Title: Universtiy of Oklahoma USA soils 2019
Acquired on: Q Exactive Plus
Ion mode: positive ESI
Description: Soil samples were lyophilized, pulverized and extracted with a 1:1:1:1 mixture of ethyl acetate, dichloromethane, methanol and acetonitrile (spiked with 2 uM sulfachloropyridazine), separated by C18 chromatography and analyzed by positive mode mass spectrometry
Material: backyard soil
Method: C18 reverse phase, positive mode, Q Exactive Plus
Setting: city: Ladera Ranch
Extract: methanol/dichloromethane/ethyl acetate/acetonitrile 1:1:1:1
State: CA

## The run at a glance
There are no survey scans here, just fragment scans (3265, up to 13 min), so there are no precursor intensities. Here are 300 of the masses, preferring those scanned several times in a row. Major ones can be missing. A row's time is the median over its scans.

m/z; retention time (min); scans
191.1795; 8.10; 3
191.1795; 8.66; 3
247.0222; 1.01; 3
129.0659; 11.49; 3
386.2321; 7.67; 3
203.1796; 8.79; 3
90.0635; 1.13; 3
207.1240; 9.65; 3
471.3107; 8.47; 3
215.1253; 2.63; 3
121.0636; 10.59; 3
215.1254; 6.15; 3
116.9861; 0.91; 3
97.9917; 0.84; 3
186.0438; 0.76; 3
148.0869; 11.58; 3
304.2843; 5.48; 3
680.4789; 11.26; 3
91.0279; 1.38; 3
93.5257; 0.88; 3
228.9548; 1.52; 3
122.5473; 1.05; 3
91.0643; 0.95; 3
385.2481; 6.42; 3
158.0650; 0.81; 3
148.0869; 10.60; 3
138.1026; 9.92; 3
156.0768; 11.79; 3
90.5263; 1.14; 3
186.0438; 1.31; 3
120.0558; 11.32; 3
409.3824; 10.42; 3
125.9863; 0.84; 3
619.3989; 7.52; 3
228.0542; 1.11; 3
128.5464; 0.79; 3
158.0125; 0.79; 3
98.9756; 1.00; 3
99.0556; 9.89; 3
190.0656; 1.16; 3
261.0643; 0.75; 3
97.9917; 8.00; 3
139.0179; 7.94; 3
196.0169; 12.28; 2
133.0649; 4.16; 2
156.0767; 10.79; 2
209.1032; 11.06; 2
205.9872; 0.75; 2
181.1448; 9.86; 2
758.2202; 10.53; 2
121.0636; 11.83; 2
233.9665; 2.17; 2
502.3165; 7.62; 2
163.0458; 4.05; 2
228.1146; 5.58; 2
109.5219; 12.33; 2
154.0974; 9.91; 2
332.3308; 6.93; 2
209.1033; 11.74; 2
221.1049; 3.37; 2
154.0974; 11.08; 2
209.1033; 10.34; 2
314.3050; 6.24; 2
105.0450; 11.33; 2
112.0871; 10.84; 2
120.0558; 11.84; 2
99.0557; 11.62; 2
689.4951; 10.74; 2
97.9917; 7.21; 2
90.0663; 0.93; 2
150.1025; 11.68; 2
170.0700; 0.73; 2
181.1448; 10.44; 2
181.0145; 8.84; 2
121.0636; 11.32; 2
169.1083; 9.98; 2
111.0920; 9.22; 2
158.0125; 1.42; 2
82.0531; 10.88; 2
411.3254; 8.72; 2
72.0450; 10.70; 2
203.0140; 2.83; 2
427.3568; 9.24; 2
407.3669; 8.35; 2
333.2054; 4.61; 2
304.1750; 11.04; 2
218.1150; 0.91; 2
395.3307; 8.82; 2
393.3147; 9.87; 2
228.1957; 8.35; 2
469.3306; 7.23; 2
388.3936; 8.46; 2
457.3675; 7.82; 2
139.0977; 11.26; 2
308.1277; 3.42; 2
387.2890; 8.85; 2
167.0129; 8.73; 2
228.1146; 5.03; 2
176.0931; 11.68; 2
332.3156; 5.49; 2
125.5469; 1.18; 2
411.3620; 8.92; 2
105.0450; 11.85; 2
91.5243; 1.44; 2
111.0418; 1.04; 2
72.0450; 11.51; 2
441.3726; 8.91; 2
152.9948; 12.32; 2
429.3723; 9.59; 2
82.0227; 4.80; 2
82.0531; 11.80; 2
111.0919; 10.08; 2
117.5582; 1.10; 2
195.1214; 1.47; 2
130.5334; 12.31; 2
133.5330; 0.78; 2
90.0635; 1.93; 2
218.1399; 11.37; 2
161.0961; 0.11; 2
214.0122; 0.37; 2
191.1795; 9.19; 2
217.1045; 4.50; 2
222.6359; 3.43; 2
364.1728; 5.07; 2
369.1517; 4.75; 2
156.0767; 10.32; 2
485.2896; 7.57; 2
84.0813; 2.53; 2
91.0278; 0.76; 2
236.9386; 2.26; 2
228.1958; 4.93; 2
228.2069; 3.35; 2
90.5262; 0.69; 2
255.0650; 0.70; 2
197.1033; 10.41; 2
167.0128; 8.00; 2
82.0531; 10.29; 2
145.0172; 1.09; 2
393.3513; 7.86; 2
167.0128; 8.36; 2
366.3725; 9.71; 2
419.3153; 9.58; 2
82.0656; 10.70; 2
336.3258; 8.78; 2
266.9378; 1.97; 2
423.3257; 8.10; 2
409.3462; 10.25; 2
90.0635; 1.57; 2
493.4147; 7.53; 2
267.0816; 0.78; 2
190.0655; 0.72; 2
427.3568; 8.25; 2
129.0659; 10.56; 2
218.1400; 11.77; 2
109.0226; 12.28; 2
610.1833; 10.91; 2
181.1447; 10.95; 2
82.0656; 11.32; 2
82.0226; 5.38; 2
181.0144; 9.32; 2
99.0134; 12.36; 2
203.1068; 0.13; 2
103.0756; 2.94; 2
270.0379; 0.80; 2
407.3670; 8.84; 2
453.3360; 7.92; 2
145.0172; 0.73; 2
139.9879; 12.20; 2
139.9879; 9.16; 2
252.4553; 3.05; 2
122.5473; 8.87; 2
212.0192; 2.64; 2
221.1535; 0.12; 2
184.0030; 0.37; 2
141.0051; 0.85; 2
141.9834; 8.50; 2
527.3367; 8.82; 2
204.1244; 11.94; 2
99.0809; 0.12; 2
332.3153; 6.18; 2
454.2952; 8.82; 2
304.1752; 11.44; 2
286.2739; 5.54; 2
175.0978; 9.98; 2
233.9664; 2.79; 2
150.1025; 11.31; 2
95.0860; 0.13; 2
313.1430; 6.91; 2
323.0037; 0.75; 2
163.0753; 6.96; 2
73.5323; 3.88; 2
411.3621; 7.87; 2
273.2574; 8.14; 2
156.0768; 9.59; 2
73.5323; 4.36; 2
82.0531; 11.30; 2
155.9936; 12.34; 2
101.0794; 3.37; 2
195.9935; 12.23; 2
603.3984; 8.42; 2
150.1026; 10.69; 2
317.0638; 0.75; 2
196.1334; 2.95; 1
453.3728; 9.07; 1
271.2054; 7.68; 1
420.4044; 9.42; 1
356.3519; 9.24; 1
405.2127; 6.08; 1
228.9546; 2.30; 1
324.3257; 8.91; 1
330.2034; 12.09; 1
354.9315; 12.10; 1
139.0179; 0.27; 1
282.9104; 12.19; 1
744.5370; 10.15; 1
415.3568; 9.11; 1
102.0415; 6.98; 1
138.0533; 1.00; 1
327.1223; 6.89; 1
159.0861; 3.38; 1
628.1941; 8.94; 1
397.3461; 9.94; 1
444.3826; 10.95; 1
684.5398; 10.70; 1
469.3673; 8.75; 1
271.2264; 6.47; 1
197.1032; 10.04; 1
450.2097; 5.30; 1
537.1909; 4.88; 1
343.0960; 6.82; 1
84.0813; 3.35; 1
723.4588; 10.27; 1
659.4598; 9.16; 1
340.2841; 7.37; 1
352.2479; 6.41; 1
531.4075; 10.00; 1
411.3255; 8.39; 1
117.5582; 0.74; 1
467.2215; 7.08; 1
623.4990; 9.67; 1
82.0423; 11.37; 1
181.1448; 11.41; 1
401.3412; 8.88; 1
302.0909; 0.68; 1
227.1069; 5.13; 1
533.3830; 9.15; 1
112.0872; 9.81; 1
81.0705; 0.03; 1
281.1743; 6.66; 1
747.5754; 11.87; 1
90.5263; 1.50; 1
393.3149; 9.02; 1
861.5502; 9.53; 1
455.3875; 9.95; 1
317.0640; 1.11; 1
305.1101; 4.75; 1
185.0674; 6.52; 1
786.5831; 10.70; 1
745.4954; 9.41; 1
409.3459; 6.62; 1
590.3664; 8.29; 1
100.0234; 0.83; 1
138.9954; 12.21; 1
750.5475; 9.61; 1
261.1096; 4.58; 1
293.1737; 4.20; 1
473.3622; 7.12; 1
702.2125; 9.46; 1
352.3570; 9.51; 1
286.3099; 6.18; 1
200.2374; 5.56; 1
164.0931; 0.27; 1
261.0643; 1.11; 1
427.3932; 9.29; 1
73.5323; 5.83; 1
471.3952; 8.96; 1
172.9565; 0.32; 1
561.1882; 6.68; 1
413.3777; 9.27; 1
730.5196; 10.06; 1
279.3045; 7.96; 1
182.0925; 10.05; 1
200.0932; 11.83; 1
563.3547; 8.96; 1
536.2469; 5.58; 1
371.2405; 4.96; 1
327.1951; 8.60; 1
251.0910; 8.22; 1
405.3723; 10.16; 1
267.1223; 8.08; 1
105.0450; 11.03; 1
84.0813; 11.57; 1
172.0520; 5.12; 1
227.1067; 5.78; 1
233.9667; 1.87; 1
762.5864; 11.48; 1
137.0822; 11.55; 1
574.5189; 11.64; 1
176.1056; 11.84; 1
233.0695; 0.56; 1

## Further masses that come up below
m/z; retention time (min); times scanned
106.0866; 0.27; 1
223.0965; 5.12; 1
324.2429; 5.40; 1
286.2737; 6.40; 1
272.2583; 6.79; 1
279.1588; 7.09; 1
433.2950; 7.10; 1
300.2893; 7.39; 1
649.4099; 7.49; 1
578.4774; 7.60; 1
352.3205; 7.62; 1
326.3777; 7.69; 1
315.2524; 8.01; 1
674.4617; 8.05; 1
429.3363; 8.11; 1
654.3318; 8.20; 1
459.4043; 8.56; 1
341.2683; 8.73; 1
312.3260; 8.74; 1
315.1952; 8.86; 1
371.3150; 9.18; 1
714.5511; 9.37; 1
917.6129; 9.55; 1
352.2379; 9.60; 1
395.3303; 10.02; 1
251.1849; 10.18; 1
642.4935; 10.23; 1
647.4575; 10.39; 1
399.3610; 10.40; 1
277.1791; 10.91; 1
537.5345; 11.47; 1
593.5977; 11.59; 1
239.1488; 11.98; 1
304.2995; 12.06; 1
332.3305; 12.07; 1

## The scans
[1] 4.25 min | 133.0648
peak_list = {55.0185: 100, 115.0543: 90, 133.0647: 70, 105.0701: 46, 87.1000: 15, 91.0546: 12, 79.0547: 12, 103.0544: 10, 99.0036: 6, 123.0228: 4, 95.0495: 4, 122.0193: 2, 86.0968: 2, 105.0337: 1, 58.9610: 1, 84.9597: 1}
Putatively cinnamaldehyde (C9H8O, [M+H]+): O=CC=Cc1ccccc1 Regioisomers cannot be ruled out by MS2. Belongs to Cinnamaldehydes.
Peak formulas, by exact mass: 55.0185 = C3H3O+ (loss of C6H6); 79.0547 = C6H7+ (piece *c1ccccc1); 91.0546 = C7H7+ benzyl/tropylium; 95.0495 = C6H7O+ (loss of C3H2); 103.0544 = C8H7+ (loss of CH2O); 105.0337 = C7H5O+ (loss of C2H4); 105.0701 = C8H9+ (loss of CO); 115.0543 = C9H7+ (loss of H2O); 133.0647 = C9H9O+ precursor

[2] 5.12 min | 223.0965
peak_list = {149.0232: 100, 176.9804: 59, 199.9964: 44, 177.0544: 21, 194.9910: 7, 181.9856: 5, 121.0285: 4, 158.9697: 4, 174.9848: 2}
Best structure, with high confidence: Diethyl phthalate, CCOC(=O)c1ccccc1C(=O)OCC (C12H14O4, [M+H]+). Confidence 0.97. Likely class: Benzene and substituted derivatives.
Possible structures for C12H14O4 [M+H]+ (probability): Diethyl phthalate, CCOC(=O)c1ccccc1C(=O)OCC (0.97); something else (0.03)
Peak formulas, by exact mass: 121.0285 = C7H5O2+ (loss of C5H10O2); 149.0232 = C8H5O3+ (loss of C4H10O); 177.0544 = C10H9O3+ (loss of C2H6O)

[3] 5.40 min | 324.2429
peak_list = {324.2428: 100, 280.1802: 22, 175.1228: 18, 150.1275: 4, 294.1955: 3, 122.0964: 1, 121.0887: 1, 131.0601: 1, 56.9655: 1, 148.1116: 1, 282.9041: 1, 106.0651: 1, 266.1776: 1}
Likely 4-[4-(diethylamino)benzenecarboximidoyl]-N,N-diethylaniline, CCN(CC)c1ccc(C(=N)c2ccc(N(CC)CC)cc2)cc1 (C21H29N3, [M+H]+). Confidence 0.72. Likely class: Benzene and substituted derivatives.
Possible structures for C21H29N3 [M+H]+ (probability): 4-[4-(diethylamino)benzenecarboximidoyl]-N,N-diethylaniline, CCN(CC)c1ccc(C(=N)c2ccc(N(CC)CC)cc2)cc1 (0.72); 4-[[4-(diethylamino)phenyl]iminomethyl]-N,N-diethylaniline, CCN(CC)c1ccc(C=Nc2ccc(N(CC)CC)cc2)cc1 (0.03); something else (0.25)
Peak formulas, by exact mass: 122.0964 = C8H12N+; 150.1275 = C10H16N+ (piece *c1ccc(N(CC)CC)cc1); 175.1228 = C11H15N2+ (piece *C(=N)c1ccc(N(CC)CC)cc1); 280.1802 = C18H22N3+ (loss of C3H8); 294.1955 = C19H24N3+ (loss of C2H6); 324.2428 = C21H30N3+ precursor

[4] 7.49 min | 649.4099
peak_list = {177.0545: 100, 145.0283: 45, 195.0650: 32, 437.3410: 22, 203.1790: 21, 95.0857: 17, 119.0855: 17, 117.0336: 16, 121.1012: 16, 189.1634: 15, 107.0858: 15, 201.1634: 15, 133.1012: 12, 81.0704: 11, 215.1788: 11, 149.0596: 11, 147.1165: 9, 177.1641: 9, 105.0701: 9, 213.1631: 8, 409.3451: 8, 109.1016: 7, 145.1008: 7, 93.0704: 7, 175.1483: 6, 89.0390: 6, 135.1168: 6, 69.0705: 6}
Tentatively Eucalyptolic acid, COc1cc(C=CC(=O)OC2C(O)CC3(C)C(CCC4(C)C3CC=C3C5CC(C)(C)CCC5(C(=O)O)CCC34C)C2(C)C)ccc1O or a related isomer (C40H56O7, [M+H]+). Confidence 0.52. Likely class: Prenol lipids.
Peak formulas, by exact mass: 69.0705 = C5H9+; 81.0704 = C6H9+; 89.0390 = C7H5+; 93.0704 = C7H9+; 95.0857 = C7H11+; 105.0701 = C8H9+; 107.0858 = C8H11+; 109.1016 = C8H13+; 117.0336 = C8H5O+; 119.0855 = C9H11+; 121.1012 = C9H13+; 133.1012 = C10H13+; 135.1168 = C10H15+; 145.0283 = C9H5O2+; 145.1008 = C11H13+; 147.1165 = C11H15+; 149.0596 = C9H9O2+; 175.1483 = C13H19+; 177.0545 = C10H9O3+; 177.1641 = C13H21+; 189.1634 = C14H21+; 195.0650 = C10H11O4+; 201.1634 = C15H21+; 203.1790 = C15H23+; 213.1631 = C16H21+; 215.1788 = C16H23+; 437.3410 = C30H45O2+

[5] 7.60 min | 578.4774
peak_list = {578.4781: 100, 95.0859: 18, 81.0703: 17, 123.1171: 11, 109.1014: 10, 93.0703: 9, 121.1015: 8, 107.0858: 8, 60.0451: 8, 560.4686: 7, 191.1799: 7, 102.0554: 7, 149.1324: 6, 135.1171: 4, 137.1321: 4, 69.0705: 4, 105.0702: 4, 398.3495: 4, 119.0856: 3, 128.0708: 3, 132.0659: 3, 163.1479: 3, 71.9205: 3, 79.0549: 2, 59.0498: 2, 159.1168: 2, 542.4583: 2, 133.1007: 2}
Tentatively CC1(C)CCCC2(C)C1CCC1(C)C2CCC2C3(C)CCC(C(CO)CC(O)C(O)C(O)C(O)CN)C3CCC21C or a related isomer (C35H63NO5, [M+H]+). Confidence 0.51.
Possible structures for C35H63NO5 [M+H]+ (probability): CC1(C)CCCC2(C)C1CCC1(C)C2CCC2C3(C)CCC(C(CO)CC(O)C(O)C(O)C(O)CN)C3CCC21C (0.35); 35-Amino-30,31,32,33,34-bacteriohopanepentol, CC(C(O)C(O)C(O)C(O)C(O)CN)C1CCC2(C)C1CCC1(C)C2CCC2C3(C)CCCC(C)(C)C3CCC21C (0.08); something else (0.57)
Peak formulas, by exact mass: 59.0498 = C3H7O+; 60.0451 = C2H6NO+; 69.0705 = C5H9+; 79.0549 = C6H7+; 81.0703 = C6H9+; 93.0703 = C7H9+; 95.0859 = C7H11+; 102.0554 = C4H8NO2+; 105.0702 = C8H9+; 107.0858 = C8H11+; 109.1014 = C8H13+; 119.0856 = C9H11+; 121.1015 = C9H13+; 123.1171 = C9H15+; 128.0708 = C6H10NO2+; 132.0659 = C5H10NO3+; 133.1007 = C10H13+; 135.1171 = C10H15+; 137.1321 = C10H17+; 149.1324 = C11H17+; 159.1168 = C12H15+; 163.1479 = C12H19+; 191.1799 = C14H23+; 542.4583 = C35H60NO3+ (loss of 2 H2O); 560.4686 = C35H62NO4+ (loss of H2O); 578.4781 = C35H64NO5+ precursor

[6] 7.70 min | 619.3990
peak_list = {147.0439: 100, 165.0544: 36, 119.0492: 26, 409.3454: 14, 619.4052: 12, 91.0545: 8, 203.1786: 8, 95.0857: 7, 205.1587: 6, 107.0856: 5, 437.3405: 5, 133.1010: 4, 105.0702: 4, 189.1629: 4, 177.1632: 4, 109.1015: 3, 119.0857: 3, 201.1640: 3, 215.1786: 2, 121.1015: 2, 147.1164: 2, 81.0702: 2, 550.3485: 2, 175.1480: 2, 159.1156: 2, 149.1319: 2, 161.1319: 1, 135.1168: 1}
Tentatively 3-O-cis-Coumaroylmaslinic acid, CC1(C)CCC2(C(=O)O)CCC3(C)C(=CCC4C5(C)CC(O)C(OC(=O)C=Cc6ccc(O)cc6)C(C)(C)C5CCC43C)C2C1 or a related isomer (C39H54O6, [M+H]+). Confidence 0.52. Likely class: Prenol lipids.
Possible structures for C39H54O6 [M+H]+ (probability): 3-O-cis-Coumaroylmaslinic acid, CC1(C)CCC2(C(=O)O)CCC3(C)C(=CCC4C5(C)CC(O)C(OC(=O)C=Cc6ccc(O)cc6)C(C)(C)C5CCC43C)C2C1 (0.19); CC1CCC2(C(=O)O)CCC3(C)C(=CCC4C5(C)CC(O)C(OC(=O)C=Cc6ccc(O)cc6)C(C)(C)C5CCC43C)C2C1C (0.08); something else (0.73)
Peak formulas, by exact mass: 91.0545 = C7H7+; 95.0857 = C7H11+; 107.0856 = C8H11+; 119.0492 = C8H7O+; 133.1010 = C10H13+; 147.0439 = C9H7O2+; 165.0544 = C9H9O3+; 205.1587 = C14H21O+; 409.3454 = C29H45O+; 437.3405 = C30H45O2+ (loss of C9H10O4); 619.4052 = C39H55O6+ precursor

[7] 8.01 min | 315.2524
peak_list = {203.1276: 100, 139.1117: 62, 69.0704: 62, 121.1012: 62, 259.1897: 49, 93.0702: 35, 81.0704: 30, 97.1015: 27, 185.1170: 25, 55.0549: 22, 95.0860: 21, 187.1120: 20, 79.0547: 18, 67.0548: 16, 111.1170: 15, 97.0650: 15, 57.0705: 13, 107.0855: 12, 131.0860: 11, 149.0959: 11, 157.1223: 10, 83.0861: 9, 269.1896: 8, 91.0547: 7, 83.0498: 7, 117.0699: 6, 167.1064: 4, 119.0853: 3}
Putatively Dibutyl sebacate (C18H34O4, [M+H]+): O=C(CCCCCCCCC(=O)OCCCC)OCCCC Regioisomers cannot be ruled out by MS2. Compound class: Lipids and lipid-like molecules / Fatty Acyls.
Peak formulas, by exact mass: 55.0549 = C4H7+; 57.0705 = C4H9+ (piece *CCCC); 67.0548 = C5H7+; 69.0704 = C5H9+; 79.0547 = C6H7+; 81.0704 = C6H9+; 83.0498 = C5H7O+; 83.0861 = C6H11+; 91.0547 = C7H7+; 93.0702 = C7H9+; 95.0860 = C7H11+; 97.0650 = C6H9O+; 97.1015 = C7H13+; 107.0855 = C8H11+; 111.1170 = C8H15+; 119.0853 = C9H11+; 121.1012 = C9H13+; 131.0860 = C10H11+; 139.1117 = C9H15O+ (loss of C9H20O3); 149.0959 = C10H13O+; 157.1223 = C9H17O2+ (piece *CCCCC(=O)OCCCC); 167.1064 = C10H15O2+; 185.1170 = C10H17O3+ (loss of C8H18O); 203.1276 = C10H19O4+ (loss of C8H16); 259.1897 = C14H27O4+ (piece *OC(=O)CCCCCCCCC(=O)OCCCC)

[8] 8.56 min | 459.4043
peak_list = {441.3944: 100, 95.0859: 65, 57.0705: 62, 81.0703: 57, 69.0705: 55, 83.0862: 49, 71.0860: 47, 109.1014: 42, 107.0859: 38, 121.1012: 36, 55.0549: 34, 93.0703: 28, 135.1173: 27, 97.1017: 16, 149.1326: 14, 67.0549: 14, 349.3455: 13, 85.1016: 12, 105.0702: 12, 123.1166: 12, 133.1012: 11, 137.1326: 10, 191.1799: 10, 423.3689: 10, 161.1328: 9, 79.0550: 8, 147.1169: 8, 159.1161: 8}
A weak lead: MG 24:0;O, C27H54O5, [M+H]+. Confidence 0.55.
Peak formulas, by exact mass: 55.0549 = C4H7+; 57.0705 = C4H9+; 67.0549 = C5H7+; 69.0705 = C5H9+; 71.0860 = C5H11+; 79.0550 = C6H7+; 81.0703 = C6H9+; 83.0862 = C6H11+; 85.1016 = C6H13+; 93.0703 = C7H9+; 95.0859 = C7H11+; 97.1017 = C7H13+; 105.0702 = C8H9+; 107.0859 = C8H11+; 109.1014 = C8H13+; 121.1012 = C9H13+; 123.1166 = C9H15+; 133.1012 = C10H13+; 135.1173 = C10H15+; 137.1326 = C10H17+; 147.1169 = C11H15+; 149.1326 = C11H17+; 159.1161 = C12H15+; 161.1328 = C12H17+; 191.1799 = C14H23+; 349.3455 = C24H45O+; 441.3944 = C27H53O4+ (loss of H2O)

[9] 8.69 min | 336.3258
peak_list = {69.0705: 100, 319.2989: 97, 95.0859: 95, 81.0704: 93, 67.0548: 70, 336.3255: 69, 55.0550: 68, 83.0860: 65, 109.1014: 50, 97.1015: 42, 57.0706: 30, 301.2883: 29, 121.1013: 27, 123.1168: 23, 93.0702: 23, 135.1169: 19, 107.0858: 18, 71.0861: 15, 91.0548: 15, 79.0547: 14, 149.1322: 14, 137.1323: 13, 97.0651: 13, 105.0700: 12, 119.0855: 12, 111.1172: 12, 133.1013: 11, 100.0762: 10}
A weak lead: FA 22:2 amide, C22H41NO, [M+H]+. Confidence 0.53.
Peak formulas, by exact mass: 55.0550 = C4H7+; 57.0706 = C4H9+; 67.0548 = C5H7+; 69.0705 = C5H9+; 71.0861 = C5H11+; 79.0547 = C6H7+; 81.0704 = C6H9+; 83.0860 = C6H11+; 91.0548 = C7H7+; 93.0702 = C7H9+; 95.0859 = C7H11+; 97.0651 = C6H9O+; 97.1015 = C7H13+; 100.0762 = C5H10NO+; 105.0700 = C8H9+; 107.0858 = C8H11+; 109.1014 = C8H13+; 111.1172 = C8H15+; 119.0855 = C9H11+; 121.1013 = C9H13+; 123.1168 = C9H15+; 133.1013 = C10H13+; 135.1169 = C10H15+; 137.1323 = C10H17+ (loss of C12H25NO); 149.1322 = C11H17+ (loss of C11H25NO); 301.2883 = C22H37+ (loss of H2O + NH3); 319.2989 = C22H39O+ (loss of NH3); 336.3255 = C22H42NO+ precursor

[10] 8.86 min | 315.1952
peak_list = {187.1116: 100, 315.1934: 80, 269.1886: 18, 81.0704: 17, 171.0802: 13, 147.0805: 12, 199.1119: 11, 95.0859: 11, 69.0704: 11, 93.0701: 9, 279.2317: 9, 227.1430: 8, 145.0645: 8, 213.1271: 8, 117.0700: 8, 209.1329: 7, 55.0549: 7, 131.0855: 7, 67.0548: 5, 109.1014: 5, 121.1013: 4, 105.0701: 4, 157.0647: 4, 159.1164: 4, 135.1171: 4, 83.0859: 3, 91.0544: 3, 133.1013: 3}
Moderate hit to 1,4a-dimethyl-9-oxo-7-propan-2-yl-3,4,10,10a-tetrahydro-2H-phenanthrene-1-carboxylic acid, CC(C)c1ccc2c(c1)C(=O)CC1C(C)(C(=O)O)CCCC21C; C20H26O3 as [M+H]+. The formula is firmer than the structure. Class: Prenol lipids.
Peak formulas, by exact mass: 55.0549 = C4H7+; 67.0548 = C5H7+; 69.0704 = C5H9+; 81.0704 = C6H9+; 91.0544 = C7H7+; 93.0701 = C7H9+; 95.0859 = C7H11+; 105.0701 = C8H9+; 117.0700 = C9H9+ (loss of C11H18O3); 131.0855 = C10H11+ (loss of C10H16O3); 133.1013 = C10H13+ (loss of C10H14O3); 145.0645 = C10H9O+ (loss of C10H18O2); 147.0805 = C10H11O+ (loss of C10H16O2); 157.0647 = C11H9O+ (loss of C9H18O2); 159.1164 = C12H15+ (loss of C8H12O3); 171.0802 = C12H11O+ (loss of C8H16O2); 187.1116 = C13H15O+ (loss of C7H12O2); 199.1119 = C14H15O+ (loss of C6H12O2); 209.1329 = C16H17+ (loss of C4H10O3); 213.1271 = C15H17O+ (loss of C5H10O2); 315.1934 = C20H27O3+ precursor

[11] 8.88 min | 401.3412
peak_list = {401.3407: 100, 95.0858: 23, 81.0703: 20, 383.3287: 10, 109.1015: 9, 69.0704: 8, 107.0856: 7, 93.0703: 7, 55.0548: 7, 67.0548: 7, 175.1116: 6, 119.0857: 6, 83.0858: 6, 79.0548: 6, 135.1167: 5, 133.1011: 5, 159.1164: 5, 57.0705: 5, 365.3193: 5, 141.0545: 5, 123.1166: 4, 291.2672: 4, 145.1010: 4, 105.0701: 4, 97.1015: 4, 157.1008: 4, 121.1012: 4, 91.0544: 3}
Tentatively 7-Oxocholesterol, CC(C)CCCC(C)C1CCC2C3C(=O)C=C4CC(O)CCC4(C)C3CCC12C or a related isomer (C27H44O2, [M+H]+). Confidence 0.61. Likely class: Steroids and steroid derivatives.
Peak formulas, by exact mass: 55.0548 = C4H7+; 57.0705 = C4H9+; 67.0548 = C5H7+; 69.0704 = C5H9+; 79.0548 = C6H7+; 81.0703 = C6H9+; 83.0858 = C6H11+; 91.0544 = C7H7+; 93.0703 = C7H9+; 95.0858 = C7H11+; 97.1015 = C7H13+; 105.0701 = C8H9+; 107.0856 = C8H11+; 109.1015 = C8H13+; 119.0857 = C9H11+; 121.1012 = C9H13+; 123.1166 = C9H15+; 133.1011 = C10H13+; 135.1167 = C10H15+; 145.1010 = C11H13+; 157.1008 = C12H13+; 159.1164 = C12H15+; 175.1116 = C12H15O+; 365.3193 = C27H41+ (loss of 2 H2O); 401.3407 = C27H45O2+ precursor

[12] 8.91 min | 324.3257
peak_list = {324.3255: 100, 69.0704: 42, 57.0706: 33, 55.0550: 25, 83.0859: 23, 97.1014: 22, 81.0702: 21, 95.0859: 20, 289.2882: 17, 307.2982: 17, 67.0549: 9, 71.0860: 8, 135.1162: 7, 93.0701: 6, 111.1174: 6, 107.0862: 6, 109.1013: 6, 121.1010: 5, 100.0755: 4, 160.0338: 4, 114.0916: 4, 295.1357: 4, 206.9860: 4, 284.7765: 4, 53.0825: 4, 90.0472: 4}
Probably FA 21:1 amide, C21H41NO, as [M+H]+. Confidence 0.72.
Peak formulas, by exact mass: 55.0550 = C4H7+; 57.0706 = C4H9+; 67.0549 = C5H7+; 69.0704 = C5H9+; 71.0860 = C5H11+; 81.0702 = C6H9+; 83.0859 = C6H11+; 93.0701 = C7H9+; 95.0859 = C7H11+; 97.1014 = C7H13+; 100.0755 = C5H10NO+; 107.0862 = C8H11+; 109.1013 = C8H13+; 111.1174 = C8H15+; 114.0916 = C6H12NO+; 121.1010 = C9H13+; 135.1162 = C10H15+; 289.2882 = C21H37+ (loss of H2O + NH3); 324.3255 = C21H42NO+ precursor

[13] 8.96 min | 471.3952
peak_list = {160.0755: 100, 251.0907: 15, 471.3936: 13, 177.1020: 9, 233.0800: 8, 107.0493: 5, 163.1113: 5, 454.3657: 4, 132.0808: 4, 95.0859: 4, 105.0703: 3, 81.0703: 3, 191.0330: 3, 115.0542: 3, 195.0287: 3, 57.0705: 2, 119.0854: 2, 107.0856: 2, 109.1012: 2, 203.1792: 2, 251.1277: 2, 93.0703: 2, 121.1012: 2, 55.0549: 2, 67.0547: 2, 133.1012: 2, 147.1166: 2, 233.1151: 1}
Tentatively N-arachinoyl-5-hydroxytryptamide, CCCCCCCCCCCCCCCCCCCC(=O)NCCc1c[nH]c2ccc(O)cc12 or a related isomer (C30H50N2O2, [M+H]+). Confidence 0.53. Likely class: Indoles and derivatives.
Peak formulas, by exact mass: 107.0493 = C7H7O+; 132.0808 = C9H10N+; 160.0755 = C10H10NO+; 163.1113 = C11H15O+; 177.1020 = C10H13N2O+; 471.3936 = C30H51N2O2+ precursor

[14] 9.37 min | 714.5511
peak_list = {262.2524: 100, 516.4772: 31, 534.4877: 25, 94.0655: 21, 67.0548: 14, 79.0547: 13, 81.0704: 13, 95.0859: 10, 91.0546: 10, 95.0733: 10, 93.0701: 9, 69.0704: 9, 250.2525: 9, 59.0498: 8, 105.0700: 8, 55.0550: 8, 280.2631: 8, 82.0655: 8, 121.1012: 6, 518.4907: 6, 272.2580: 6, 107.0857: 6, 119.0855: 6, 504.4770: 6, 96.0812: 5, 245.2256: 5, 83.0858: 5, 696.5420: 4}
A weak lead: HexCer 34:2;O3, C40H75NO9, [M+H]+. Confidence 0.60.
Peak formulas, by exact mass: 55.0550 = C4H7+; 59.0498 = C3H7O+; 67.0548 = C5H7+; 69.0704 = C5H9+; 79.0547 = C6H7+; 81.0704 = C6H9+; 82.0655 = C5H8N+; 83.0858 = C6H11+; 91.0546 = C7H7+; 93.0701 = C7H9+; 94.0655 = C6H8N+; 95.0859 = C7H11+; 96.0812 = C6H10N+; 105.0700 = C8H9+; 107.0857 = C8H11+; 119.0855 = C9H11+; 121.1012 = C9H13+; 245.2256 = C18H29+; 250.2525 = C17H32N+; 262.2524 = C18H32N+; 272.2580 = C16H34NO2+; 280.2631 = C18H34NO+; 504.4770 = C33H62NO2+; 516.4772 = C34H62NO2+ (loss of C6H14O7); 534.4877 = C34H64NO3+ (loss of C6H12O6); 696.5420 = C40H74NO8+ (loss of H2O)

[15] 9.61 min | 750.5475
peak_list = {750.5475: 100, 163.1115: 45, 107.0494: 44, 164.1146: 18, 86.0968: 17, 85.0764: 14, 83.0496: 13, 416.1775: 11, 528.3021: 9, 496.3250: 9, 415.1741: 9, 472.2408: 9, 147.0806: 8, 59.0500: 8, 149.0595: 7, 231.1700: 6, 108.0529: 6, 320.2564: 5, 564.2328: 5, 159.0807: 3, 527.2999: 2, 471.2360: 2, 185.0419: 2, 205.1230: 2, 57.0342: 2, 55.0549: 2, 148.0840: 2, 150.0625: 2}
Probably HexCer 35:2;O3, C41H77NO9, as [M+Na]+. Another ion of the same compound would help confirm this. Confidence 0.89.
Peak formulas, by exact mass: 55.0549 = C4H7+; 57.0342 = C3H5O+; 59.0500 = C3H7O+; 83.0496 = C5H7O+; 86.0968 = C5H12N+; 107.0494 = C7H7O+; 147.0806 = C10H11O+; 149.0595 = C9H9O2+; 159.0807 = C11H11O+; 163.1115 = C11H15O+; 185.0419 = C6H10NaO5+; 205.1230 = C13H17O2+; 320.2564 = C18H35NNaO2+; 496.3250 = C25H47NNaO7+; 750.5475 = C41H77NNaO9+ precursor

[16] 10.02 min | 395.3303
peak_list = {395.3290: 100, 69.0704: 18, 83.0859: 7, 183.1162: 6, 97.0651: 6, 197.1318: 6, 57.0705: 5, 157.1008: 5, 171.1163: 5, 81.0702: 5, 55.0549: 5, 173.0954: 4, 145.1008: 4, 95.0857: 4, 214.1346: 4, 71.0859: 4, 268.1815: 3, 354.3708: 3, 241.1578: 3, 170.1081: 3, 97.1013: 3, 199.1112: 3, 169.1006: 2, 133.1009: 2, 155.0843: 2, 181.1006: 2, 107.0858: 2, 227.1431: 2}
Tentatively CC(C)C(C)CCC(C)C1CCC2=C3C=CC4=CC(=O)CCC4(C)C3CCC21C (C28H42O, [M+H]+). Confidence 0.60. Likely class: Steroids and steroid derivatives.
Possible structures for C28H42O [M+H]+ (probability): CC(C)C(C)CCC(C)C1CCC2=C3C=CC4=CC(=O)CCC4(C)C3CCC21C (0.60); something else (0.40)
Peak formulas, by exact mass: 55.0549 = C4H7+; 57.0705 = C4H9+; 69.0704 = C5H9+; 71.0859 = C5H11+; 81.0702 = C6H9+; 83.0859 = C6H11+; 95.0857 = C7H11+; 97.0651 = C6H9O+; 97.1013 = C7H13+; 107.0858 = C8H11+; 133.1009 = C10H13+; 145.1008 = C11H13+; 157.1008 = C12H13+; 169.1006 = C13H13+; 171.1163 = C13H15+; 173.0954 = C12H13O+; 181.1006 = C14H13+; 183.1162 = C14H15+; 197.1318 = C15H17+ (loss of C13H26O); 199.1112 = C14H15O+ (loss of C14H28); 214.1346 = C15H18O+•; 227.1431 = C16H19O+ (loss of C12H24); 268.1815 = C19H24O+•; 395.3290 = C28H43O+ precursor

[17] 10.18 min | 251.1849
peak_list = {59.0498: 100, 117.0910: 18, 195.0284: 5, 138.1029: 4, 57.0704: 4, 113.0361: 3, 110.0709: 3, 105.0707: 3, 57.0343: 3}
Tentatively Tetrapropylene glycol, CC(O)COC(C)COC(C)COC(C)CO (C12H26O5, [M+H]+). Confidence 0.52. Likely class: Organooxygen compounds.
Possible structures for C12H26O5 [M+H]+ (probability): Tetrapropylene glycol, CC(O)COC(C)COC(C)COC(C)CO (0.52); CC(O)COCC(C)OC(C)COCC(C)O (0.07); 1-[2-[2-(2-hydroxypropoxy)propoxy]propoxy]propan-2-ol, CC(O)COCC(C)OCC(C)OCC(C)O (0.06); 3-[3-[3-(3-hydroxypropoxy)propoxy]propoxy]propan-1-ol, OCCCOCCCOCCCOCCCO (0.04); something else (0.31)
Peak formulas, by exact mass: 59.0498 = C3H7O+ (loss of C9H20O4); 117.0910 = C6H13O2+ (loss of C6H14O3)

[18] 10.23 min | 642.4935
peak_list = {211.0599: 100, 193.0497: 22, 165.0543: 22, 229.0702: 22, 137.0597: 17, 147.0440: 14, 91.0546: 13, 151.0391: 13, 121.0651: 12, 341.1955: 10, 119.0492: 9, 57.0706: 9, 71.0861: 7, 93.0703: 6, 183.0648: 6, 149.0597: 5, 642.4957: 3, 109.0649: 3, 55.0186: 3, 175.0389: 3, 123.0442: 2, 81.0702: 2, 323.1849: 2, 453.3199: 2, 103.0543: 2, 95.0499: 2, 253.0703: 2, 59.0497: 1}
Tentatively 4,6-bis(tridecoxycarbonyl)cyclohexane-1,3-dicarboxylic acid, CCCCCCCCCCCCCOC(=O)C1CC(C(=O)OCCCCCCCCCCCCC)C(C(=O)O)CC1C(=O)O or a related isomer (C36H64O8, [M+NH4]+). Confidence 0.50. Likely class: Carboxylic acids and derivatives.
Peak formulas, by exact mass: 57.0706 = C4H9+; 71.0861 = C5H11+; 91.0546 = C7H7+; 93.0703 = C7H9+; 119.0492 = C8H7O+; 121.0651 = C8H9O+; 137.0597 = C8H9O2+; 147.0440 = C9H7O2+; 149.0597 = C9H9O2+; 151.0391 = C8H7O3+; 165.0543 = C9H9O3+; 183.0648 = C9H11O4+; 193.0497 = C10H9O4+; 211.0599 = C10H11O5+; 229.0702 = C10H13O6+; 341.1955 = C18H29O6+; 642.4957 = C36H68NO8+ precursor

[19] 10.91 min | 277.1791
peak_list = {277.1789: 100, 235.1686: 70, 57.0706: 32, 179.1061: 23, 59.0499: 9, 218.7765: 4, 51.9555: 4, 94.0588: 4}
Tentatively (2,6-ditert-butyl-4-formylphenyl) acetate, CC(=O)Oc1c(C(C)(C)C)cc(C=O)cc1C(C)(C)C or a related isomer (C17H24O3, [M+H]+). Confidence 0.50.
Possible structures for C17H24O3 [M+H]+ (probability): (2,6-ditert-butyl-4-formylphenyl) acetate, CC(=O)Oc1c(C(C)(C)C)cc(C=O)cc1C(C)(C)C (0.38); (2,4-ditert-butyl-6-formylphenyl) acetate, CC(=O)Oc1c(C=O)cc(C(C)(C)C)cc1C(C)(C)C (0.05); (3,6-ditert-butyl-2-formylphenyl) acetate, CC(=O)Oc1c(C(C)(C)C)ccc(C(C)(C)C)c1C=O (0.03); CC(=O)OC=C1C=C(C(C)(C)C)C(=O)C(C(C)(C)C)=C1 (0.03); something else (0.51)
Peak formulas, by exact mass: 57.0706 = C4H9+; 59.0499 = C3H7O+; 179.1061 = C11H15O2+ (loss of C6H10O); 235.1686 = C15H23O2+ (loss of C2H2O); 277.1789 = C17H25O3+ precursor

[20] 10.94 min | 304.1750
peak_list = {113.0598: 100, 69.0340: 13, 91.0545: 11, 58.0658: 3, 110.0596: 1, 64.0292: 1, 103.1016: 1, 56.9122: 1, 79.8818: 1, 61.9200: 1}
Likely C=C(C)C(=O)OCCOCCOCCOC(=O)C(=C)C (C14H22O6, [M+NH4]+). Confidence 0.75. Likely class: Carboxylic acids and derivatives.
Possible structures for C14H22O6 [M+NH4]+ (probability): C=C(C)C(=O)OCCOCCOCCOC(=O)C(=C)C (0.75); something else (0.25)
Peak formulas, by exact mass: 69.0340 = C4H5O+ (piece *C(=O)C(=C)C); 91.0545 = C7H7+; 113.0598 = C6H9O2+ (piece *CCOC(=O)C(=C)C)

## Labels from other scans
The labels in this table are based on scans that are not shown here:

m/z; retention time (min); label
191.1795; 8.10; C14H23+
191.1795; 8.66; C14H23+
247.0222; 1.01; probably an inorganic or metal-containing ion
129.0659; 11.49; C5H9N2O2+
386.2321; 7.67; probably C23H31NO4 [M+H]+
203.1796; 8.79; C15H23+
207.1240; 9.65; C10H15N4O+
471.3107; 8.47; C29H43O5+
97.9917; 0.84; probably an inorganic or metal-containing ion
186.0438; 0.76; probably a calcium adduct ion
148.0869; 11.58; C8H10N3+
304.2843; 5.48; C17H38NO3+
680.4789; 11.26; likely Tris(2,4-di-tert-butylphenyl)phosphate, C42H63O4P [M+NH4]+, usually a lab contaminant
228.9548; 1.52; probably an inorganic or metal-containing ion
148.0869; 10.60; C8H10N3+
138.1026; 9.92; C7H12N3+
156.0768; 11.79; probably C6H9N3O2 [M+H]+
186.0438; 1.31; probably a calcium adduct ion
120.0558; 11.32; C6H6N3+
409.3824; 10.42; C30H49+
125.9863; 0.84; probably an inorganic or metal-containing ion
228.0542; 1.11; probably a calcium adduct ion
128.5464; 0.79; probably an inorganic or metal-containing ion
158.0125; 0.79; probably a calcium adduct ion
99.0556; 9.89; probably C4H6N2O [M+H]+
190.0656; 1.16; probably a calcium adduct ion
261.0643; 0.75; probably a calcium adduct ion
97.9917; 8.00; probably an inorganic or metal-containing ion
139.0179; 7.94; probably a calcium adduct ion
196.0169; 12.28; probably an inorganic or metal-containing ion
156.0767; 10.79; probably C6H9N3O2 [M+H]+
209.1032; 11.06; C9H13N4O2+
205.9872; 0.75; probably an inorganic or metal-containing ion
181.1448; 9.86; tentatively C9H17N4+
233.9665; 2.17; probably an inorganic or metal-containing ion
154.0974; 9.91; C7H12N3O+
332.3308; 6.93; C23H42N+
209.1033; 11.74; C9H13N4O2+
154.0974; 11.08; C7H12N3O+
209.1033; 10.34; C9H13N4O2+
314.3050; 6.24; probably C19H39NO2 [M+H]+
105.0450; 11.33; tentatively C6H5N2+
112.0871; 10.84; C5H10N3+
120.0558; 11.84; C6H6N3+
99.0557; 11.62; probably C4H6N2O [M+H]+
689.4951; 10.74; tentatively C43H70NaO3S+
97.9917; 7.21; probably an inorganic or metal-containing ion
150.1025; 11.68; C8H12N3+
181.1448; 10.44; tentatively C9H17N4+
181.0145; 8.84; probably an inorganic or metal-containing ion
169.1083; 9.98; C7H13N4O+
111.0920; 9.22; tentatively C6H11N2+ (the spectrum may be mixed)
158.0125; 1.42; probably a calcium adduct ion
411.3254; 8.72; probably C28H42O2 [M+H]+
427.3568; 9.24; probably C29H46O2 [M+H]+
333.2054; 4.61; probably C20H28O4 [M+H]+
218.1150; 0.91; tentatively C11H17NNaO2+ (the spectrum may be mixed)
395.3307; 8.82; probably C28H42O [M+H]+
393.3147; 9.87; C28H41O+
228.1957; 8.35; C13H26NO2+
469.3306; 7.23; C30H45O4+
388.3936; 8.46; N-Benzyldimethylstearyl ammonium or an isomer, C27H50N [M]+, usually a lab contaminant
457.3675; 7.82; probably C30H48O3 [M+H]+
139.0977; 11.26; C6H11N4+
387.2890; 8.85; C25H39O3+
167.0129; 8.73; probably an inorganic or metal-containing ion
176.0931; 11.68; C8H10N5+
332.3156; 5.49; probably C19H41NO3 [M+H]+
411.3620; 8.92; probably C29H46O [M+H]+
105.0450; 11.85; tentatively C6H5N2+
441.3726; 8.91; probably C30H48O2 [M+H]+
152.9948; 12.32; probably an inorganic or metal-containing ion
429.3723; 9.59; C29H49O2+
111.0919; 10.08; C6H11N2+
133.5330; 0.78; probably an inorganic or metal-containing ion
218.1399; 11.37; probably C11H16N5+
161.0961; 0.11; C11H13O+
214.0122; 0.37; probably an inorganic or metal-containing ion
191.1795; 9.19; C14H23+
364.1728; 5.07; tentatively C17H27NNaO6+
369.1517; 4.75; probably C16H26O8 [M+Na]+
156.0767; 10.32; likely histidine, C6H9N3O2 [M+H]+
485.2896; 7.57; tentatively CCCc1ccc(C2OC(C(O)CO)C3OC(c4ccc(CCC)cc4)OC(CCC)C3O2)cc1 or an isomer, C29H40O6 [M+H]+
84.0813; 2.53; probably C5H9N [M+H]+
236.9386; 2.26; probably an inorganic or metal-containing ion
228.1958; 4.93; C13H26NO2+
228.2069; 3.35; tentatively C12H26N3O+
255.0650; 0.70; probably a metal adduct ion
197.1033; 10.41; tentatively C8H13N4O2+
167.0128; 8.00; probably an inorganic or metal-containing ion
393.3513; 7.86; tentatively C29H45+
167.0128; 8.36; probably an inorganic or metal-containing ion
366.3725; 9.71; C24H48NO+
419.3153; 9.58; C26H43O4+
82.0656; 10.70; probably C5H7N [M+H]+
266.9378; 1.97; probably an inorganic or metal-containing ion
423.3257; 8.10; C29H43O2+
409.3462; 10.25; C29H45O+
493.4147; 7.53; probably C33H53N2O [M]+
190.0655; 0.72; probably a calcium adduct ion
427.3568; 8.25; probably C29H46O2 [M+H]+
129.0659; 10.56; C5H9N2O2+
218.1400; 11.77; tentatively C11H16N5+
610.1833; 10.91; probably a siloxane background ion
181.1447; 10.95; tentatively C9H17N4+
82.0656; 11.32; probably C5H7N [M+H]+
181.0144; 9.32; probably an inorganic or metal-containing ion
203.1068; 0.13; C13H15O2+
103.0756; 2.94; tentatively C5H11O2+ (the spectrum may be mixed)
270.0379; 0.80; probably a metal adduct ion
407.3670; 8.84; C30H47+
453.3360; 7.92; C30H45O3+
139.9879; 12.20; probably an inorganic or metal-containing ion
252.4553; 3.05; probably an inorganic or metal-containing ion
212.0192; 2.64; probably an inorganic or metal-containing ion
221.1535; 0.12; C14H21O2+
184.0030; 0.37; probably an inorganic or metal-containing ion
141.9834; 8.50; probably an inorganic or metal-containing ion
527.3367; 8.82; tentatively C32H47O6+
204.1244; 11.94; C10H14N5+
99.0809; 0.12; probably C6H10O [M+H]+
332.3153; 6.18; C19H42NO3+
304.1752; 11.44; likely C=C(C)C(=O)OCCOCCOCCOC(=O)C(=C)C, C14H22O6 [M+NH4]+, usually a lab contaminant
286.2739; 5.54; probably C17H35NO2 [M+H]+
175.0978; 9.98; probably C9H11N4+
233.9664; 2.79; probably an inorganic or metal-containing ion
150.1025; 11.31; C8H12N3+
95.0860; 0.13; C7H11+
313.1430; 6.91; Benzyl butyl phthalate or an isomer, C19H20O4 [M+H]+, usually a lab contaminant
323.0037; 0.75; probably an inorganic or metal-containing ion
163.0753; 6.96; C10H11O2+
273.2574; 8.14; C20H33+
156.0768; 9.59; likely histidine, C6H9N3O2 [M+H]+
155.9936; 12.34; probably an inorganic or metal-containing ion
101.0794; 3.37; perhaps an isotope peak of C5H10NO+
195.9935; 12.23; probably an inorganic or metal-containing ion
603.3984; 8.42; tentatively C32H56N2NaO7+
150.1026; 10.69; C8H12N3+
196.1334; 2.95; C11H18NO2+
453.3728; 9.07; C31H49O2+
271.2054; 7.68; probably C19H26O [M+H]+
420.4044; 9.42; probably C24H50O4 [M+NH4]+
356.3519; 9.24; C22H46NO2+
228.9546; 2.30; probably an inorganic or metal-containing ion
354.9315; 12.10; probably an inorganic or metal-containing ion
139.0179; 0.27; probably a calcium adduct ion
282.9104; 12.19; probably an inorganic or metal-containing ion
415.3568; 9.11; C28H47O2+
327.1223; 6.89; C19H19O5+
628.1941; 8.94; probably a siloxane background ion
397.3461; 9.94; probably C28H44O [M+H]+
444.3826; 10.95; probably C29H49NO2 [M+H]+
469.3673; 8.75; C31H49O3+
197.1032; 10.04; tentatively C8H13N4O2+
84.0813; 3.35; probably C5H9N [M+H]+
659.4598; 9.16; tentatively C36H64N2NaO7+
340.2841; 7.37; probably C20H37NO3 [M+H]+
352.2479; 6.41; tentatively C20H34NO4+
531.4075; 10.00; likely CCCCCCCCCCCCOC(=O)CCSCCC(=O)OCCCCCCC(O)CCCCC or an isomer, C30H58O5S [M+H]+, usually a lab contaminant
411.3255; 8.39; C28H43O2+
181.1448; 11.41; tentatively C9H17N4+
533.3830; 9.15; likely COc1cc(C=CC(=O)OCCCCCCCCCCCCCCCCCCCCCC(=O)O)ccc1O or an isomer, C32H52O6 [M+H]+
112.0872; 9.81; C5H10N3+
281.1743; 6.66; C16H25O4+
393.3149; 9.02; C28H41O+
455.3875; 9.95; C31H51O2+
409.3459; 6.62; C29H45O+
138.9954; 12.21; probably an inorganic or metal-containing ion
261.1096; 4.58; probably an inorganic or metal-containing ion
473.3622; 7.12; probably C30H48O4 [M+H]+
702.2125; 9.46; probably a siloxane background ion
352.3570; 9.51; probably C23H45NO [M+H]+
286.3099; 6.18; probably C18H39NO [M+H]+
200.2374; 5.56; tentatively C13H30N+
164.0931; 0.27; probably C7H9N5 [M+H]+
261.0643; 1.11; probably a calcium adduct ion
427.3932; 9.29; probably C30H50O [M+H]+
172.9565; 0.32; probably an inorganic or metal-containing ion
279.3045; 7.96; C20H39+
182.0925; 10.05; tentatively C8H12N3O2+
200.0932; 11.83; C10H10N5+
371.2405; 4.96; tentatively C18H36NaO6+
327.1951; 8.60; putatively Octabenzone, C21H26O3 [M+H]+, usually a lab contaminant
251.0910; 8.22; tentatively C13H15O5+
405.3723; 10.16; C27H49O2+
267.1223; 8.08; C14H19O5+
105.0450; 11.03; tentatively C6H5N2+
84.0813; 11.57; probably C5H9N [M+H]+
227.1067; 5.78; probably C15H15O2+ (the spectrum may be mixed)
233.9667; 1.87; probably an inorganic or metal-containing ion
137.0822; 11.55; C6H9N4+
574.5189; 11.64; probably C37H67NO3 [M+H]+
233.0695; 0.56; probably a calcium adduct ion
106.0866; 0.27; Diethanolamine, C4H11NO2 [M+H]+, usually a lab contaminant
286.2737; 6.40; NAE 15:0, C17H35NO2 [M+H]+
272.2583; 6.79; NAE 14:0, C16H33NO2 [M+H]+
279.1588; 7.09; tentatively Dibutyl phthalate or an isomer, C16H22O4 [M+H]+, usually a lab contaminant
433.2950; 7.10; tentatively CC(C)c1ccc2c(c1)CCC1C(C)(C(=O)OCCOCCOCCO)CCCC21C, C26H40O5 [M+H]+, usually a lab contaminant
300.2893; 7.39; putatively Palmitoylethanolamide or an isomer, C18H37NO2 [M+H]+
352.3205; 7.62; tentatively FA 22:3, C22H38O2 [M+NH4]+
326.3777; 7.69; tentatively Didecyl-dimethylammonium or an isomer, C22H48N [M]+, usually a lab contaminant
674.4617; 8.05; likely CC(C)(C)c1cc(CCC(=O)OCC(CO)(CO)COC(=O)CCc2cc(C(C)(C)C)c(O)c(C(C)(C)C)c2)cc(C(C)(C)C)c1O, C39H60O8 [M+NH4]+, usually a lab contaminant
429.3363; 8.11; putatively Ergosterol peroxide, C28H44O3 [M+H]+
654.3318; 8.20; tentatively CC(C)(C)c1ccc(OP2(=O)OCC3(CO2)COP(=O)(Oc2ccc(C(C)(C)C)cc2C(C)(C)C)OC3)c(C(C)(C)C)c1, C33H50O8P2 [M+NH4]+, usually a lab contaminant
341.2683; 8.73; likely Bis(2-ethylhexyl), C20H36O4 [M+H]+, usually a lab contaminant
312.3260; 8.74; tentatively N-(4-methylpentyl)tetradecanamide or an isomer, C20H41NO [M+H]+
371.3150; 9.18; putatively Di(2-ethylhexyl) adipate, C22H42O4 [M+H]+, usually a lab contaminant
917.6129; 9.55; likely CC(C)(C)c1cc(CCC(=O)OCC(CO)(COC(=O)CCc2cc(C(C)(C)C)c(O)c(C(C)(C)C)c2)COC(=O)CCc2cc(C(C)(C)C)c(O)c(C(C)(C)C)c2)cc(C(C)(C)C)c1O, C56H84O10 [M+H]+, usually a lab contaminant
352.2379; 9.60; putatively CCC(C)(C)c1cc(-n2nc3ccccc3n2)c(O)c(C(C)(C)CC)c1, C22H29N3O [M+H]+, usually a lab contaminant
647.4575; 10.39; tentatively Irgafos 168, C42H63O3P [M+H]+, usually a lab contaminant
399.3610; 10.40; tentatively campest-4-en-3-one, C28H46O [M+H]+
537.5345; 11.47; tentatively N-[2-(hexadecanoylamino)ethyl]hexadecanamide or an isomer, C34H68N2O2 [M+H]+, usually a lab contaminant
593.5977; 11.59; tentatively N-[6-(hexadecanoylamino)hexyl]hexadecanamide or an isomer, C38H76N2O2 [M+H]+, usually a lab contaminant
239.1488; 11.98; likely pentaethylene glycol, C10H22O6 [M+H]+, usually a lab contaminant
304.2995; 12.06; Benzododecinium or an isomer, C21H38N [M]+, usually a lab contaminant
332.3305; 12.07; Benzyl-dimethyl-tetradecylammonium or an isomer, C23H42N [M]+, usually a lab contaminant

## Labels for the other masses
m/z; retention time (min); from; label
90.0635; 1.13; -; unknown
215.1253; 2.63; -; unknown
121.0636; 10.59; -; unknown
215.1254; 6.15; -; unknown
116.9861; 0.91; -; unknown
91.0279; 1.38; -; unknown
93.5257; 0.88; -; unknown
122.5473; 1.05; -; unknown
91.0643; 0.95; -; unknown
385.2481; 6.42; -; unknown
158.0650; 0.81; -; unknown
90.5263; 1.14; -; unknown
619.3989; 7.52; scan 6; tentatively 3-O-cis-Coumaroylmaslinic acid or an isomer, C39H54O6 [M+H]+
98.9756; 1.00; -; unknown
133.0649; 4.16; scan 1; putatively cinnamaldehyde, C9H8O [M+H]+
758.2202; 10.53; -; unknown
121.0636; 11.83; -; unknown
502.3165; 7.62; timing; probably [M+NH4]+ of the molecule that gives 485.2896 (C29H40O6)
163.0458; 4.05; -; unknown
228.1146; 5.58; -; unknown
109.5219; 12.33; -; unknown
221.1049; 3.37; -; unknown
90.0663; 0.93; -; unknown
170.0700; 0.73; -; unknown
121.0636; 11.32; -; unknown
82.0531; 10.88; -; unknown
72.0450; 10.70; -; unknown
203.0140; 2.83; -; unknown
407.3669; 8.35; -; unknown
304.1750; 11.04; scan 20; likely C=C(C)C(=O)OCCOCCOCCOC(=O)C(=C)C, C14H22O6 [M+NH4]+, usually a lab contaminant
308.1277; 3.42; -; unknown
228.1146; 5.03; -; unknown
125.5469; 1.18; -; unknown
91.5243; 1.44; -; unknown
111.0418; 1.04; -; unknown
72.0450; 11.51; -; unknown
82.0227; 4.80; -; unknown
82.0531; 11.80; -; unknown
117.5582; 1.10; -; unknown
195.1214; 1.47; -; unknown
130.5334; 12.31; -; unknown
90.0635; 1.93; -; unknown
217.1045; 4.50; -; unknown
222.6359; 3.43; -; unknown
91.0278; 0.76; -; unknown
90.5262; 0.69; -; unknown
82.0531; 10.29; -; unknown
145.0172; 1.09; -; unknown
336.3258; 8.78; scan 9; tentatively FA 22:2 amide, C22H41NO [M+H]+, usually a lab contaminant
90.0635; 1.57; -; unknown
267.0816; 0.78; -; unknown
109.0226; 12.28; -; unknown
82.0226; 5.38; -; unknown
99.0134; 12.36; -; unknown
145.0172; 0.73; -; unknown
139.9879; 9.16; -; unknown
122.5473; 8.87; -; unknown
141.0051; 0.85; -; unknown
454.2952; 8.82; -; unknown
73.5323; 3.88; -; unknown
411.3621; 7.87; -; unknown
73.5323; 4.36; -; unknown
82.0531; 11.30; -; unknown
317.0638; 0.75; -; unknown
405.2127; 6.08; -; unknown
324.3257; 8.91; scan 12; likely FA 21:1 amide, C21H41NO [M+H]+
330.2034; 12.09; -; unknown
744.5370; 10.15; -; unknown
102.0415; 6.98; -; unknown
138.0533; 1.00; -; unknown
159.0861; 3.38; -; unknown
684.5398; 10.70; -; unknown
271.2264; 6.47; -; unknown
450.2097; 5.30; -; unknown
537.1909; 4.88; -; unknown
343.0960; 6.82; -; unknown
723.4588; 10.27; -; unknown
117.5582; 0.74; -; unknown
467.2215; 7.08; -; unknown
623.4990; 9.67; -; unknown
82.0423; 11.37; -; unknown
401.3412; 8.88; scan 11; tentatively 7-Oxocholesterol or an isomer, C27H44O2 [M+H]+
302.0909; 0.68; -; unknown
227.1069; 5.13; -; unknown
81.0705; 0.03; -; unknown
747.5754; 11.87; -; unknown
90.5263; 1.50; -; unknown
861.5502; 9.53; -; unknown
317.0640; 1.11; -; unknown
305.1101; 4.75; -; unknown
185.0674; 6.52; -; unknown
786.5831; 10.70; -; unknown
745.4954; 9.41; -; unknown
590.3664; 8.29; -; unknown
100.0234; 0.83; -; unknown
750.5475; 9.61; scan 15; likely HexCer 35:2;O3, C41H77NO9 [M+Na]+
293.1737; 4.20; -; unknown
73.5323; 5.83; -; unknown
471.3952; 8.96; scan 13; tentatively N-arachinoyl-5-hydroxytryptamide or an isomer, C30H50N2O2 [M+H]+
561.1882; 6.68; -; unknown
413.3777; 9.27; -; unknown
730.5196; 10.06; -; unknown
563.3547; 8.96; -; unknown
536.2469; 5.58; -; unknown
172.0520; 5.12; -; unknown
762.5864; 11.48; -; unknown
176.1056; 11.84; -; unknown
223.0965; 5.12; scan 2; Diethyl phthalate, C12H14O4 [M+H]+, usually a lab contaminant
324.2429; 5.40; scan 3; likely 4-[4-(diethylamino)benzenecarboximidoyl]-N,N-diethylaniline, C21H29N3 [M+H]+, usually a lab contaminant
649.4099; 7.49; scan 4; tentatively Eucalyptolic acid or an isomer, C40H56O7 [M+H]+
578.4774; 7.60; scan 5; tentatively CC1(C)CCCC2(C)C1CCC1(C)C2CCC2C3(C)CCC(C(CO)CC(O)C(O)C(O)C(O)CN)C3CCC21C or an isomer, C35H63NO5 [M+H]+
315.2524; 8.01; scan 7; putatively Dibutyl sebacate, C18H34O4 [M+H]+, usually a lab contaminant
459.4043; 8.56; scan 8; tentatively MG 24:0;O, C27H54O5 [M+H]+
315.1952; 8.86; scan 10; tentatively 1,4a-dimethyl-9-oxo-7-propan-2-yl-3,4,10,10a-tetrahydro-2H-phenanthrene-1-carboxylic acid or an isomer, C20H26O3 [M+H]+
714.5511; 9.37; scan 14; tentatively HexCer 34:2;O3, C40H75NO9 [M+H]+
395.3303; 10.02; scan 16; tentatively CC(C)C(C)CCC(C)C1CCC2=C3C=CC4=CC(=O)CCC4(C)C3CCC21C, C28H42O [M+H]+
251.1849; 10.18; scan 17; tentatively Tetrapropylene glycol, C12H26O5 [M+H]+, usually a lab contaminant
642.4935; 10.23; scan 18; tentatively 4,6-bis(tridecoxycarbonyl)cyclohexane-1,3-dicarboxylic acid or an isomer, C36H64O8 [M+NH4]+, usually a lab contaminant
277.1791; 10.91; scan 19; tentatively (2,6-ditert-butyl-4-formylphenyl) acetate or an isomer, C17H24O3 [M+H]+, usually a lab contaminant

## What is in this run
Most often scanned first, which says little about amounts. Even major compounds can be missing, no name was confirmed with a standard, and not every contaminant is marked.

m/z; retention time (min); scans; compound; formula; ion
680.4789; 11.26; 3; likely Tris(2,4-di-tert-butylphenyl)phosphate, usually a lab contaminant; C42H63O4P; [M+NH4]+
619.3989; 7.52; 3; tentatively 3-O-cis-Coumaroylmaslinic acid or an isomer; C39H54O6; [M+H]+
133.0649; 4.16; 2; putatively cinnamaldehyde; C9H8O; [M+H]+
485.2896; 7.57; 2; tentatively CCCc1ccc(C2OC(C(O)CO)C3OC(c4ccc(CCC)cc4)OC(CCC)C3O2)cc1 or an isomer; C29H40O6; [M+H]+
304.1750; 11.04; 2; likely C=C(C)C(=O)OCCOCCOCCOC(=O)C(=C)C, usually a lab contaminant; C14H22O6; [M+NH4]+
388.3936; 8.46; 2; N-Benzyldimethylstearyl ammonium or an isomer, usually a lab contaminant; C27H50N; [M]+
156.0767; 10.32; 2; likely histidine; C6H9N3O2; [M+H]+
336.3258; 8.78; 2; tentatively FA 22:2 amide, usually a lab contaminant; C22H41NO; [M+H]+
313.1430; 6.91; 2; Benzyl butyl phthalate or an isomer, usually a lab contaminant; C19H20O4; [M+H]+
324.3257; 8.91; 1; likely FA 21:1 amide; C21H41NO; [M+H]+
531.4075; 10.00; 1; likely CCCCCCCCCCCCOC(=O)CCSCCC(=O)OCCCCCCC(O)CCCCC or an isomer, usually a lab contaminant; C30H58O5S; [M+H]+
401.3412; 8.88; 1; tentatively 7-Oxocholesterol or an isomer; C27H44O2; [M+H]+
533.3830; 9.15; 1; likely COc1cc(C=CC(=O)OCCCCCCCCCCCCCCCCCCCCCC(=O)O)ccc1O or an isomer; C32H52O6; [M+H]+
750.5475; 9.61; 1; likely HexCer 35:2;O3; C41H77NO9; [M+Na]+
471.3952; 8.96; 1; tentatively N-arachinoyl-5-hydroxytryptamide or an isomer; C30H50N2O2; [M+H]+
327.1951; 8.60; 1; putatively Octabenzone, usually a lab contaminant; C21H26O3; [M+H]+
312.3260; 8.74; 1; tentatively N-(4-methylpentyl)tetradecanamide or an isomer; C20H41NO; [M+H]+
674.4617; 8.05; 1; likely CC(C)(C)c1cc(CCC(=O)OCC(CO)(CO)COC(=O)CCc2cc(C(C)(C)C)c(O)c(C(C)(C)C)c2)cc(C(C)(C)C)c1O, usually a lab contaminant; C39H60O8; [M+NH4]+
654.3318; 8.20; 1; tentatively CC(C)(C)c1ccc(OP2(=O)OCC3(CO2)COP(=O)(Oc2ccc(C(C)(C)C)cc2C(C)(C)C)OC3)c(C(C)(C)C)c1, usually a lab contaminant; C33H50O8P2; [M+NH4]+
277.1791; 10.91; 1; tentatively (2,6-ditert-butyl-4-formylphenyl) acetate or an isomer, usually a lab contaminant; C17H24O3; [M+H]+
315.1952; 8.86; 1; tentatively 1,4a-dimethyl-9-oxo-7-propan-2-yl-3,4,10,10a-tetrahydro-2H-phenanthrene-1-carboxylic acid or an isomer; C20H26O3; [M+H]+
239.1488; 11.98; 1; likely pentaethylene glycol, usually a lab contaminant; C10H22O6; [M+H]+
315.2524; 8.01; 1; putatively Dibutyl sebacate, usually a lab contaminant; C18H34O4; [M+H]+
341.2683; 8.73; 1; likely Bis(2-ethylhexyl), usually a lab contaminant; C20H36O4; [M+H]+
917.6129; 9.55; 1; likely CC(C)(C)c1cc(CCC(=O)OCC(CO)(COC(=O)CCc2cc(C(C)(C)C)c(O)c(C(C)(C)C)c2)COC(=O)CCc2cc(C(C)(C)C)c(O)c(C(C)(C)C)c2)cc(C(C)(C)C)c1O, usually a lab contaminant; C56H84O10; [M+H]+
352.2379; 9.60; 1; putatively CCC(C)(C)c1cc(-n2nc3ccccc3n2)c(O)c(C(C)(C)CC)c1, usually a lab contaminant; C22H29N3O; [M+H]+
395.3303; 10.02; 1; tentatively CC(C)C(C)CCC(C)C1CCC2=C3C=CC4=CC(=O)CCC4(C)C3CCC21C; C28H42O; [M+H]+
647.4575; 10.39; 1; tentatively Irgafos 168, usually a lab contaminant; C42H63O3P; [M+H]+
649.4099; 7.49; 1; tentatively Eucalyptolic acid or an isomer; C40H56O7; [M+H]+
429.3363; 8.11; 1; putatively Ergosterol peroxide; C28H44O3; [M+H]+
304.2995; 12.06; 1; Benzododecinium or an isomer, usually a lab contaminant; C21H38N; [M]+
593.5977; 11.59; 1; tentatively N-[6-(hexadecanoylamino)hexyl]hexadecanamide or an isomer, usually a lab contaminant; C38H76N2O2; [M+H]+
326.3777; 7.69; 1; tentatively Didecyl-dimethylammonium or an isomer, usually a lab contaminant; C22H48N; [M]+
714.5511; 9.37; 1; tentatively HexCer 34:2;O3; C40H75NO9; [M+H]+
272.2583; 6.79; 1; NAE 14:0; C16H33NO2; [M+H]+
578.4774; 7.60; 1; tentatively CC1(C)CCCC2(C)C1CCC1(C)C2CCC2C3(C)CCC(C(CO)CC(O)C(O)C(O)C(O)CN)C3CCC21C or an isomer; C35H63NO5; [M+H]+
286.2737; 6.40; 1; NAE 15:0; C17H35NO2; [M+H]+
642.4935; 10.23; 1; tentatively 4,6-bis(tridecoxycarbonyl)cyclohexane-1,3-dicarboxylic acid or an isomer, usually a lab contaminant; C36H64O8; [M+NH4]+
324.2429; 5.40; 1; likely 4-[4-(diethylamino)benzenecarboximidoyl]-N,N-diethylaniline, usually a lab contaminant; C21H29N3; [M+H]+
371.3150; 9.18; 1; putatively Di(2-ethylhexyl) adipate, usually a lab contaminant; C22H42O4; [M+H]+
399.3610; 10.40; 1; tentatively campest-4-en-3-one; C28H46O; [M+H]+
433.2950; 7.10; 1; tentatively CC(C)c1ccc2c(c1)CCC1C(C)(C(=O)OCCOCCOCCO)CCCC21C, usually a lab contaminant; C26H40O5; [M+H]+
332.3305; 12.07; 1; Benzyl-dimethyl-tetradecylammonium or an isomer, usually a lab contaminant; C23H42N; [M]+
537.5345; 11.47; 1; tentatively N-[2-(hexadecanoylamino)ethyl]hexadecanamide or an isomer, usually a lab contaminant; C34H68N2O2; [M+H]+
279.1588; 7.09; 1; tentatively Dibutyl phthalate or an isomer, usually a lab contaminant; C16H22O4; [M+H]+
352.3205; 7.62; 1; tentatively FA 22:3; C22H38O2; [M+NH4]+
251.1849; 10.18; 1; tentatively Tetrapropylene glycol, usually a lab contaminant; C12H26O5; [M+H]+
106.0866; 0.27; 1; Diethanolamine, usually a lab contaminant; C4H11NO2; [M+H]+
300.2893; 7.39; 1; putatively Palmitoylethanolamide or an isomer; C18H37NO2; [M+H]+
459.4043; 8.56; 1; tentatively MG 24:0;O; C27H54O5; [M+H]+
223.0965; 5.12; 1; Diethyl phthalate, usually a lab contaminant; C12H14O4; [M+H]+